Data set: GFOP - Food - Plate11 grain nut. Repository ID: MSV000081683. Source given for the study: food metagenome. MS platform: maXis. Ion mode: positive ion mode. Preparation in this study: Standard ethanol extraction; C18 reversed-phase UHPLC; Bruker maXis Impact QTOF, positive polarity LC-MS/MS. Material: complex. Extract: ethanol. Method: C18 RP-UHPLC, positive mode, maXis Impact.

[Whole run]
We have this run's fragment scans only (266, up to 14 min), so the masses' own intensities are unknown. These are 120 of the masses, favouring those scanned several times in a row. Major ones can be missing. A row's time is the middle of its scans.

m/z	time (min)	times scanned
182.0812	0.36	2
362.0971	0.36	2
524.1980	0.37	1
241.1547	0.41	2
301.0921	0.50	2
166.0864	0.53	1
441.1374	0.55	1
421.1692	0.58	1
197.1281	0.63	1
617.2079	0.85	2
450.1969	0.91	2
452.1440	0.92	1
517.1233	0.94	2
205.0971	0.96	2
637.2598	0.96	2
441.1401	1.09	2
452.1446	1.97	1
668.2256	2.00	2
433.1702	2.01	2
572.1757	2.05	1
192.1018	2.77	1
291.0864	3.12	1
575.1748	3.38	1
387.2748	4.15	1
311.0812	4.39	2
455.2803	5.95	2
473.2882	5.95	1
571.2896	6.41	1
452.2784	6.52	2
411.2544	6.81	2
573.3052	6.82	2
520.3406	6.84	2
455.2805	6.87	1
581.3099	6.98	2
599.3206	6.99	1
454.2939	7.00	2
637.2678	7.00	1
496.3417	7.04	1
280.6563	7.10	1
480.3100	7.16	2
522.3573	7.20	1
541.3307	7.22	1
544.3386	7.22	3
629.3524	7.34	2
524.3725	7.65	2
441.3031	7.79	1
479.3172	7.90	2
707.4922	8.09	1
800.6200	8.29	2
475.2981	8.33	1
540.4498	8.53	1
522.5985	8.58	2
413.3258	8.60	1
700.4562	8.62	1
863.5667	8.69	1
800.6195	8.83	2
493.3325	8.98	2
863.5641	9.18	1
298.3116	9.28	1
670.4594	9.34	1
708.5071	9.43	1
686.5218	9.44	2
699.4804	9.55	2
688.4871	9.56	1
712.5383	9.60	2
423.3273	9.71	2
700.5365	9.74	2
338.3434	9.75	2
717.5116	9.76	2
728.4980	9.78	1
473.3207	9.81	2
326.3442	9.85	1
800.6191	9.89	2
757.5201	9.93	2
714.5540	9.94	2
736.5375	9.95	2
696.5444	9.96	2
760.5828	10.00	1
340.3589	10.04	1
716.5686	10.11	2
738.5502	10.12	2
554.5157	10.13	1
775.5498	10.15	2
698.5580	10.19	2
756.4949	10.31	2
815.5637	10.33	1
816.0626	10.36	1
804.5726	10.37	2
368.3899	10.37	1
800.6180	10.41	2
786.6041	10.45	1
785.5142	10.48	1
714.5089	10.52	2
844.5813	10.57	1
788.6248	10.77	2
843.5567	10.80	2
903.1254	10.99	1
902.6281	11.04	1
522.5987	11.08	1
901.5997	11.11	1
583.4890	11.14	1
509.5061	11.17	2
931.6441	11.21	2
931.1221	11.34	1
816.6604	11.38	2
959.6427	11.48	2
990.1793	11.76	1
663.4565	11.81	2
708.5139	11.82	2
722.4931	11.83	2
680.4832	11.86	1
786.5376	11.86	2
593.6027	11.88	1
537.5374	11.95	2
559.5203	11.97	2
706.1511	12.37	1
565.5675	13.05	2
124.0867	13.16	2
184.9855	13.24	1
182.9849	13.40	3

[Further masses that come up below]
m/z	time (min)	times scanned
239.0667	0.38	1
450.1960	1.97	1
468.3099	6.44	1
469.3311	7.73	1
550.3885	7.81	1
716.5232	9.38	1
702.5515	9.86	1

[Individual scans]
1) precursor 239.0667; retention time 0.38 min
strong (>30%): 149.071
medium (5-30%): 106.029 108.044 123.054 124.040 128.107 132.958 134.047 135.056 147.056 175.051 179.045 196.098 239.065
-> Tentatively 2-(pyridine-3-carbonylamino)butanedioic acid, O=C(O)CC(NC(=O)c1cccnc1)C(=O)O (C10H10N2O5, [M+H]+).
Chance of each structure for C10H10N2O5 [M+H]+: 2-(pyridine-3-carbonylamino)butanedioic acid, O=C(O)CC(NC(=O)c1cccnc1)C(=O)O: 68%; not listed: 32%
Assigned peaks: 106.029 C6H4NO+; 108.044 C6H6NO+; 123.054 C6H7N2O+; 124.040 C6H6NO2+; 134.047 C7H6N2O+•; 135.056 C7H7N2O+; 147.056 C8H7N2O+ (C2H4O4 lost); 149.071 C8H9N2O+ (C2H2O4 lost); 175.051 C9H7N2O2+ (CH2O2 + H2O lost); 179.045 C8H7N2O3+ (C2H4O2 lost); 239.065 C10H11N2O5+ precursor

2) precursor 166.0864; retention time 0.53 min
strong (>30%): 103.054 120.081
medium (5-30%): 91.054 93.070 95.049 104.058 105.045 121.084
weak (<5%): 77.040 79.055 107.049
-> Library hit: Phenylalanine; C9H11NO2; [M+H]+; NC(Cc1ccccc1)C(=O)O. Regioisomers cannot be ruled out by MS2.
Assigned peaks: 79.055 C6H7+ from *c1ccccc1; 91.054 C7H7+ benzyl/tropylium; 93.070 C7H9+ from *Cc1ccccc1; 95.049 C6H7O+ (C3H5NO lost); 103.054 C8H7+ (CH5NO2 lost); 120.081 C8H10N+ phenylalanine immonium

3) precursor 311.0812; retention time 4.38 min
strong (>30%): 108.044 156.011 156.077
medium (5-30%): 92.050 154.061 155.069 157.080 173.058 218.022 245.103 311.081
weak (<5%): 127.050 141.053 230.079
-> Likely Sulfadimethoxine, COc1cc(NS(=O)(=O)c2ccc(N)cc2)nc(OC)n1 (C12H14N4O4S, [M+H]+).
Chance of each structure for C12H14N4O4S [M+H]+: Sulfadimethoxine, COc1cc(NS(=O)(=O)c2ccc(N)cc2)nc(OC)n1: 79%; sulphamoprine, COc1cc(OC)nc(NS(=O)(=O)c2ccc(N)cc2)n1: 9%; Sulfadoxine, COc1ncnc(NS(=O)(=O)c2ccc(N)cc2)c1OC: 5%; not listed: 7%
Assigned peaks: 92.050 C6H6N+ from *c1ccc(N)cc1; 108.044 C6H6NO+; 154.061 C6H8N3O2+ from *Nc1cc(OC)nc(OC)n1; 156.011 C6H6NO2S+ from *S(=O)(=O)c1ccc(N)cc1; 156.077 C6H10N3O2+ from *Nc1cc(OC)nc(OC)n1; 218.022 C6H8N3O4S+ from *S(=O)(=O)Nc1cc(OC)nc(OC)n1; 245.103 C12H13N4O2+ (H2O2S lost); 311.081 C12H15N4O4S+ precursor

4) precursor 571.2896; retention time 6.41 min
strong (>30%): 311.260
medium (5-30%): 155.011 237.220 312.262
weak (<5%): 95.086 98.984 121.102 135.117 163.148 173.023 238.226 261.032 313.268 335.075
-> Tentatively the lipid LPI 16:1 (C25H47O12P, [M+H]+).
Assigned peaks: 98.984 H4O4P+; 155.011 C3H8O5P+; 237.220 C16H29O+; 311.260 C19H35O3+; 335.075 C9H20O11P+

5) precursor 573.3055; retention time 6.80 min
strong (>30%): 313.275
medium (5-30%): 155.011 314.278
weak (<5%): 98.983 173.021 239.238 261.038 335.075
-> Likely the lipid LPI 16:0 (C25H49O12P, [M+H]+).
Assigned peaks: 155.011 C3H8O5P+; 313.275 C19H37O3+

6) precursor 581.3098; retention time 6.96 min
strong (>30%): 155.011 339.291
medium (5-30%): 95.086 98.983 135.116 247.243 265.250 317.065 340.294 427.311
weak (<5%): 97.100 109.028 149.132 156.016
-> Tentatively the lipid LPI 18:1 (C27H51O12P, [M+H-H2O]+).
Assigned peaks: 95.086 C7H11+; 97.100 C7H13+; 98.983 H4O4P+; 135.116 C10H15+; 149.132 C11H17+; 155.011 C3H8O5P+; 247.243 C18H31+; 339.291 C21H39O3+

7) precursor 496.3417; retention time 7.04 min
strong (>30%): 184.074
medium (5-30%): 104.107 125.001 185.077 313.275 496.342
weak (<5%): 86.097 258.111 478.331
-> Fragments are those of a lysophosphatidylcholine. Mass fits LPC 16:0, C24H50NO7P, as [M+H]+. Branching and the place of the chain on the backbone are not determined.
Assigned peaks: 104.107 C5H14NO+; 125.001 C2H6O4P+; 184.074 C5H15NO4P+; 313.275 C19H37O3+; 478.331 C24H49NO6P+ (H2O lost); 496.342 C24H51NO7P+ precursor

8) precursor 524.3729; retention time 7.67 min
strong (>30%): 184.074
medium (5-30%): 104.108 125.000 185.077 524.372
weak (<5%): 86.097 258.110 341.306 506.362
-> [M+H]+ of LPC 18:0, C26H54NO7P (rule-based lipid annotation). Branching and the place of the chain on the backbone are not determined.
Assigned peaks: 104.108 C5H14NO+; 125.000 C2H6O4P+; 184.074 C5H15NO4P+; 341.306 C21H41O3+; 506.362 C26H53NO6P+ (H2O lost); 524.372 C26H55NO7P+ precursor

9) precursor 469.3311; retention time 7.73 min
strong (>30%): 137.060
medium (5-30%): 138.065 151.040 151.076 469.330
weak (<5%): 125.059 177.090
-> Tentatively COc1cc(O)cc(CCCCCCCC=CCCCCCCCc2cc(O)c(C)c(O)c2)c1 or a related isomer (C30H44O4, [M+H]+). Likely class: Phenols.
Assigned peaks: 125.059 C7H9O2+; 137.060 C8H9O2+; 151.076 C9H11O2+; 177.090 C11H13O2+; 469.330 C30H45O4+ precursor

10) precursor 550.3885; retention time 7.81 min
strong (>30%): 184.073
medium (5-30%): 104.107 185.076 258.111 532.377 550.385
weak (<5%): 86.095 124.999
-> Level 3: LPC 20:1 | C28H56NO7P | [M+H]+. The chain is known only by its carbons and double bonds.
Assigned peaks: 104.107 C5H14NO+; 124.999 C2H6O4P+; 184.073 C5H15NO4P+; 532.377 C28H55NO6P+ (H2O lost); 550.385 C28H57NO7P+ precursor

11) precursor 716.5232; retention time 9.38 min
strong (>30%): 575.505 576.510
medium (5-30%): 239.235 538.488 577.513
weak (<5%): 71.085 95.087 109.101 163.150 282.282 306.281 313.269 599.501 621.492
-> Lipid: PE 34:2 (C39H74NO8P, [M+H]+).
Assigned peaks: 239.235 C16H31O+; 575.505 C37H67O4+; 576.510 C33H71NO4P+

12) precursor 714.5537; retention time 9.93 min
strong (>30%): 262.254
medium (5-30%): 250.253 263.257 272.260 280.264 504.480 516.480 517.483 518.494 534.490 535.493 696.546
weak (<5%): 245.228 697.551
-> Tentatively the lipid HexCer 34:2;O3 (C40H75NO9, [M+H]+).
Assigned peaks: 250.253 C17H32N+; 262.254 C18H32N+; 272.260 C16H34NO2+; 280.264 C18H34NO+; 504.480 C33H62NO2+; 516.480 C34H62NO2+; 518.494 C34H64NO2+; 534.490 C34H64NO3+; 696.546 C40H74NO8+ (H2O lost)

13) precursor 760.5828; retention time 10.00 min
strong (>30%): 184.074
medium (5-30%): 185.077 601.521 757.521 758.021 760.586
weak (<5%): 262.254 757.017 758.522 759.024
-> [M+H]+ of PC 34:1, C42H82NO8P.
Assigned peaks: 184.074 C5H15NO4P+; 601.521 C39H69O4+; 760.586 C42H83NO8P+ precursor

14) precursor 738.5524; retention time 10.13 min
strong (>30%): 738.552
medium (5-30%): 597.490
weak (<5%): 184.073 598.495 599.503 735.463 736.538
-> [M+Na]+ of HexCer 34:1;O3, C40H77NO9. Another ion of the same compound would help confirm this.

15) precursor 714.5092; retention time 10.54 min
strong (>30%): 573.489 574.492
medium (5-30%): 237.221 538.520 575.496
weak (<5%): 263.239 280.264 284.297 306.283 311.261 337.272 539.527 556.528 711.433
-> PE 34:3, C39H72NO8P, [M+H]+; phosphatidylethanolamine by its class-specific fragments.
Assigned peaks: 237.221 C16H29O+; 337.272 C21H37O3+; 538.520 C34H68NO3+; 556.528 C34H70NO4+; 573.489 C37H65O4+

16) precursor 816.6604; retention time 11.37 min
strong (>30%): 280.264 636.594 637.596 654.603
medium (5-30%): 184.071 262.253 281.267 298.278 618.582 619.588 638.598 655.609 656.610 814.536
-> Tentatively the lipid HexCer 40:1;O4 (C46H89NO10, [M+H]+).
Assigned peaks: 262.253 C18H32N+; 280.264 C18H34NO+; 618.582 C40H76NO3+; 636.594 C40H78NO4+; 654.603 C40H80NO5+

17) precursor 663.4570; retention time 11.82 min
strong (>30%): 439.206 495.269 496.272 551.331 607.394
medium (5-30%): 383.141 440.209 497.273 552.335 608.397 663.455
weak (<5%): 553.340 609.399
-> C42H63O4P, seen as [M+H]+. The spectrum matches Tris(2,4-di-tert-butylphenyl)phosphate, CC(C)(C)c1ccc(OP(=O)(Oc2ccc(C(C)(C)C)cc2C(C)(C)C)Oc2ccc(C(C)(C)C)cc2C(C)(C)C)c(C(C)(C)C)c1 (MSI level 2). Isomers are not excluded. Belongs to Organic acids and derivatives / Organic phosphoric acids and derivatives.
Assigned peaks: 383.141 C22H24O4P+; 439.206 C26H32O4P+; 495.269 C30H40O4P+; 551.331 C34H48O4P+; 607.394 C38H56O4P+ (C4H8 lost); 663.455 C42H64O4P+ precursor

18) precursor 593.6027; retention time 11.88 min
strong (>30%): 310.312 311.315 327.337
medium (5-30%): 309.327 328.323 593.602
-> Likely CCCCCCCCCCCCCCCCCC(=O)NCCNC(=O)CCCCCCCCCCCCCCCCC or a close isomer (C38H76N2O2, [M+H]+). Likely class: Fatty Acyls.
Assigned peaks: 309.327 C20H41N2+; 310.312 C20H40NO+; 327.337 C20H43N2O+; 328.323 C20H42NO2+; 593.602 C38H77N2O2+ precursor

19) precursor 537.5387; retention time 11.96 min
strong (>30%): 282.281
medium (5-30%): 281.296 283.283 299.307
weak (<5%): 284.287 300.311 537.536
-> Tentatively N-[2-(hexadecanoylamino)ethyl]hexadecanamide, CCCCCCCCCCCCCCCC(=O)NCCNC(=O)CCCCCCCCCCCCCCC or a related isomer (C34H68N2O2, [M+H]+). Likely class: Fatty Acyls.
Assigned peaks: 281.296 C18H37N2+; 282.281 C18H36NO+; 299.307 C18H39N2O+; 537.536 C34H69N2O2+ precursor

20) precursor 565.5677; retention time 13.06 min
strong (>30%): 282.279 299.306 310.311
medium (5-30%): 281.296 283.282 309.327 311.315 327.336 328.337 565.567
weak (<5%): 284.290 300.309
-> Likely N-[2-(hexadecanoylamino)ethyl]octadecanamide, CCCCCCCCCCCCCCCCCC(=O)NCCNC(=O)CCCCCCCCCCCCCCC or a close isomer (C36H72N2O2, [M+H]+). Likely class: Fatty Acyls.
Assigned peaks: 281.296 C18H37N2+; 282.279 C18H36NO+; 299.306 C18H39N2O+; 309.327 C20H41N2+; 310.311 C20H40NO+; 327.336 C20H43N2O+; 565.567 C36H73N2O2+ precursor

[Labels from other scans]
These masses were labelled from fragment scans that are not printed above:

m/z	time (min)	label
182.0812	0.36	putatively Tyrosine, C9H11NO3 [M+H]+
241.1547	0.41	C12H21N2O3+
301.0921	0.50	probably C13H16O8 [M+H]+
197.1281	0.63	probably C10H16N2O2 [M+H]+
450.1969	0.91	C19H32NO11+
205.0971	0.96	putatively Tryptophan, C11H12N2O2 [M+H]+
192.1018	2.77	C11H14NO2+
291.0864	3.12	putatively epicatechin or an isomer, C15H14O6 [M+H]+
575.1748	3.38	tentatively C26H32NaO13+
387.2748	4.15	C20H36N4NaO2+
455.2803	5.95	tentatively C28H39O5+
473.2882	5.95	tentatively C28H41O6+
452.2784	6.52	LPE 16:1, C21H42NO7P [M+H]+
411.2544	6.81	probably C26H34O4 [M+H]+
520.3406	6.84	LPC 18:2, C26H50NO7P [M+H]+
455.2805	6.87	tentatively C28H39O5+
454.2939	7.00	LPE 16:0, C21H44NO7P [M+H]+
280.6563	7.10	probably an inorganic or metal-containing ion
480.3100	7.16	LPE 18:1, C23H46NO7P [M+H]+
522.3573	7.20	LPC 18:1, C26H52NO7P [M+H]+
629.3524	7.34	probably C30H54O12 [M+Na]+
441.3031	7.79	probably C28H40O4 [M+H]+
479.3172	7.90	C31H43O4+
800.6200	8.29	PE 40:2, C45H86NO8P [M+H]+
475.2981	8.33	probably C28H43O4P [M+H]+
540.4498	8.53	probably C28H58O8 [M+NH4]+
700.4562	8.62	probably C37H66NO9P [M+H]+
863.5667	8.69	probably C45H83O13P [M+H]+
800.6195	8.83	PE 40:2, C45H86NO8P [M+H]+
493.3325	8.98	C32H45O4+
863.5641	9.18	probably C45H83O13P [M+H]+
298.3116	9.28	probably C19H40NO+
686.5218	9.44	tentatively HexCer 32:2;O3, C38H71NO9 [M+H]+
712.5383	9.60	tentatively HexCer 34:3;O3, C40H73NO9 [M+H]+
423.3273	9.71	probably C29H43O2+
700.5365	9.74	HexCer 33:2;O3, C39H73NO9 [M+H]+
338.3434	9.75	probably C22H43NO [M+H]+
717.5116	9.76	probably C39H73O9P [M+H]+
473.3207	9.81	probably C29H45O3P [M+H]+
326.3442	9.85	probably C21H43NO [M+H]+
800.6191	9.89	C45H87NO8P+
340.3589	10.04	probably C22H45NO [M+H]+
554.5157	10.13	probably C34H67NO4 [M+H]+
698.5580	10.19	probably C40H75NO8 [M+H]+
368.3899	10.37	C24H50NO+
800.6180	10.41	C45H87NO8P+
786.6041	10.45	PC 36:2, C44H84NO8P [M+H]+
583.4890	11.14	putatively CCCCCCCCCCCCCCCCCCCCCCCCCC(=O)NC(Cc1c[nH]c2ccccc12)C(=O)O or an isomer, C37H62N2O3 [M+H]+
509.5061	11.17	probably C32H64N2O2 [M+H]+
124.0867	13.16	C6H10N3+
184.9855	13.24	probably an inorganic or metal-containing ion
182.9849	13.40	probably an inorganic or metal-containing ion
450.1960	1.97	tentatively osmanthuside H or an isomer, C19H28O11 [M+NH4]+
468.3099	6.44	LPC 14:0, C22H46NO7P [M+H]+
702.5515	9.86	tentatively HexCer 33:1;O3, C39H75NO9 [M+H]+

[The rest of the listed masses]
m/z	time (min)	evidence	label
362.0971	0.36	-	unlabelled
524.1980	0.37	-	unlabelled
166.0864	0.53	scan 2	putatively Phenylalanine, C9H11NO2 [M+H]+
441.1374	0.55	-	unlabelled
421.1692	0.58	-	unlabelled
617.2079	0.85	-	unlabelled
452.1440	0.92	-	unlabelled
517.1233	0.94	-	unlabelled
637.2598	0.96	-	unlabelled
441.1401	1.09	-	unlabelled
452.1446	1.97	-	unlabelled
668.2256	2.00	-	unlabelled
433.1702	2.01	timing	probably [M+H]+ of the molecule that gives 450.1960 (tentatively osmanthuside H or an isomer)
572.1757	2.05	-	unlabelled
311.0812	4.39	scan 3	likely Sulfadimethoxine, C12H14N4O4S [M+H]+, often an added standard
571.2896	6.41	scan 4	tentatively LPI 16:1, C25H47O12P [M+H]+
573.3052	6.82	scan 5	likely LPI 16:0, C25H49O12P [M+H]+
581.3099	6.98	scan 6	tentatively LPI 18:1, C27H51O12P [M+H-H2O]+
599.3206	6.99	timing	probably [M+H]+ of the molecule that gives 581.3099 (tentatively LPI 18:1)
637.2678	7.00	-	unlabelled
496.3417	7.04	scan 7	LPC 16:0, C24H50NO7P [M+H]+
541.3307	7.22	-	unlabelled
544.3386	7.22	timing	probably [M+Na]+ of the molecule that gives 522.3573 (LPC 18:1)
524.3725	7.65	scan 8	LPC 18:0, C26H54NO7P [M+H]+
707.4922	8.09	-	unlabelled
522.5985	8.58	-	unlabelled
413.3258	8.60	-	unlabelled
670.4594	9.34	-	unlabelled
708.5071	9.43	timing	probably [M+Na]+ of the molecule that gives 686.5218 (tentatively HexCer 32:2;O3)
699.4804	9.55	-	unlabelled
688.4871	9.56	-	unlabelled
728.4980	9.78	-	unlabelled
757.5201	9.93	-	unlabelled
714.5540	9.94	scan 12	tentatively HexCer 34:2;O3, C40H75NO9 [M+H]+
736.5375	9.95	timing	probably [M+Na]+ of the molecule that gives 714.5540 (tentatively HexCer 34:2;O3)
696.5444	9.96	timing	probably [M+H-H2O]+ of the molecule that gives 714.5540 (tentatively HexCer 34:2;O3)
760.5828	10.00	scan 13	PC 34:1, C42H82NO8P [M+H]+
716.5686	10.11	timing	probably [M+H]+ of the molecule that gives 738.5502 (likely HexCer 34:1;O3)
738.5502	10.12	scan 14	likely HexCer 34:1;O3, C40H77NO9 [M+Na]+
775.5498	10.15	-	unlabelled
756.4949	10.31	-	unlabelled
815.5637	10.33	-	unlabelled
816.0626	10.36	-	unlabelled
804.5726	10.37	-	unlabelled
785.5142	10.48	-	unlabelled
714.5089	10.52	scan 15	PE 34:3, C39H72NO8P [M+H]+
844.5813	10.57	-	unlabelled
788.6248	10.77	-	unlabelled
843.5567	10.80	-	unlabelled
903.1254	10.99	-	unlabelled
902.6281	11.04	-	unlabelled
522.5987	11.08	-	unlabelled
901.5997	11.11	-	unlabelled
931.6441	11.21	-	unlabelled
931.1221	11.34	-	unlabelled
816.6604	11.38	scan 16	tentatively HexCer 40:1;O4, C46H89NO10 [M+H]+
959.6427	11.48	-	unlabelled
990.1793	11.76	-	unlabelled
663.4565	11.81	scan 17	putatively Tris(2,4-di-tert-butylphenyl)phosphate, C42H63O4P [M+H]+, usually a lab contaminant
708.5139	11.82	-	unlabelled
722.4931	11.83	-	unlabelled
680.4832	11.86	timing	probably [M+NH4]+ of the molecule that gives 663.4565 (putatively Tris(2,4-di-tert-butylphenyl)phosphate), usually a lab contaminant
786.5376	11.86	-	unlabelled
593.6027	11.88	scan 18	likely CCCCCCCCCCCCCCCCCC(=O)NCCNC(=O)CCCCCCCCCCCCCCCCC or an isomer, C38H76N2O2 [M+H]+, usually a lab contaminant
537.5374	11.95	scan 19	tentatively N-[2-(hexadecanoylamino)ethyl]hexadecanamide or an isomer, C34H68N2O2 [M+H]+, usually a lab contaminant
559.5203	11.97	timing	probably [M+Na]+ of the molecule that gives 537.5374 (tentatively N-[2-(hexadecanoylamino)ethyl]hexadecanamide or an isomer), usually a lab contaminant
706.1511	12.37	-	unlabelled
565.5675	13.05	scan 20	likely N-[2-(hexadecanoylamino)ethyl]octadecanamide or an isomer, C36H72N2O2 [M+H]+, usually a lab contaminant
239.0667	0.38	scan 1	tentatively 2-(pyridine-3-carbonylamino)butanedioic acid, C10H10N2O5 [M+H]+
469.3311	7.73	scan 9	tentatively COc1cc(O)cc(CCCCCCCC=CCCCCCCCc2cc(O)c(C)c(O)c2)c1 or an isomer, C30H44O4 [M+H]+
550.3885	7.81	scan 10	LPC 20:1, C28H56NO7P [M+H]+
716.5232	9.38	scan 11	PE 34:2, C39H74NO8P [M+H]+

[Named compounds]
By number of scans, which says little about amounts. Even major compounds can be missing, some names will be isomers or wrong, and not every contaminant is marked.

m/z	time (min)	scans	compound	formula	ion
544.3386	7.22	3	LPC 18:1	C26H52NO7P	probably [M+Na]+
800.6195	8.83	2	PE 40:2	C45H86NO8P	[M+H]+
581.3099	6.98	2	tentatively LPI 18:1	C27H51O12P	[M+H-H2O]+
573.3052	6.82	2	likely LPI 16:0	C25H49O12P	[M+H]+
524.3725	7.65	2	LPC 18:0	C26H54NO7P	[M+H]+
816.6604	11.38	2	tentatively HexCer 40:1;O4	C46H89NO10	[M+H]+
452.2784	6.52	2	LPE 16:1	C21H42NO7P	[M+H]+
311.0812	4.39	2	likely Sulfadimethoxine, often an added standard	C12H14N4O4S	[M+H]+
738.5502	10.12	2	likely HexCer 34:1;O3	C40H77NO9	[M+Na]+
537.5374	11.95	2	tentatively N-[2-(hexadecanoylamino)ethyl]hexadecanamide or an isomer, usually a lab contaminant	C34H68N2O2	[M+H]+
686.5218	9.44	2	tentatively HexCer 32:2;O3	C38H71NO9	[M+H]+
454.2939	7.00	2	LPE 16:0	C21H44NO7P	[M+H]+
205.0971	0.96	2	putatively Tryptophan	C11H12N2O2	[M+H]+
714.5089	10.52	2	PE 34:3	C39H72NO8P	[M+H]+
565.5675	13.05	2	likely N-[2-(hexadecanoylamino)ethyl]octadecanamide or an isomer, usually a lab contaminant	C36H72N2O2	[M+H]+
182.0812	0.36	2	putatively Tyrosine	C9H11NO3	[M+H]+
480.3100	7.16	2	LPE 18:1	C23H46NO7P	[M+H]+
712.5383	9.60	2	tentatively HexCer 34:3;O3	C40H73NO9	[M+H]+
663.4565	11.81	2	putatively Tris(2,4-di-tert-butylphenyl)phosphate, usually a lab contaminant	C42H63O4P	[M+H]+
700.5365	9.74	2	HexCer 33:2;O3	C39H73NO9	[M+H]+
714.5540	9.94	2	tentatively HexCer 34:2;O3	C40H75NO9	[M+H]+
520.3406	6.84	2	LPC 18:2	C26H50NO7P	[M+H]+
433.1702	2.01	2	tentatively osmanthuside H or an isomer	C19H28O11	probably [M+H]+
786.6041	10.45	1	PC 36:2	C44H84NO8P	[M+H]+
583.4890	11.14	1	putatively CCCCCCCCCCCCCCCCCCCCCCCCCC(=O)NC(Cc1c[nH]c2ccccc12)C(=O)O or an isomer	C37H62N2O3	[M+H]+
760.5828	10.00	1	PC 34:1	C42H82NO8P	[M+H]+
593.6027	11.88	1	likely CCCCCCCCCCCCCCCCCC(=O)NCCNC(=O)CCCCCCCCCCCCCCCCC or an isomer, usually a lab contaminant	C38H76N2O2	[M+H]+
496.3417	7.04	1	LPC 16:0	C24H50NO7P	[M+H]+
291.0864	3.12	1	putatively epicatechin or an isomer	C15H14O6	[M+H]+
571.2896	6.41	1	tentatively LPI 16:1	C25H47O12P	[M+H]+
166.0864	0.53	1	putatively Phenylalanine	C9H11NO2	[M+H]+
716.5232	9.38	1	PE 34:2	C39H74NO8P	[M+H]+
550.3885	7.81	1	LPC 20:1	C28H56NO7P	[M+H]+
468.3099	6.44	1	LPC 14:0	C22H46NO7P	[M+H]+
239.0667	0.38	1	tentatively 2-(pyridine-3-carbonylamino)butanedioic acid	C10H10N2O5	[M+H]+
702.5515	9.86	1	tentatively HexCer 33:1;O3	C39H75NO9	[M+H]+
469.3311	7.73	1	tentatively COc1cc(O)cc(CCCCCCCC=CCCCCCCCc2cc(O)c(C)c(O)c2)c1 or an isomer	C30H44O4	[M+H]+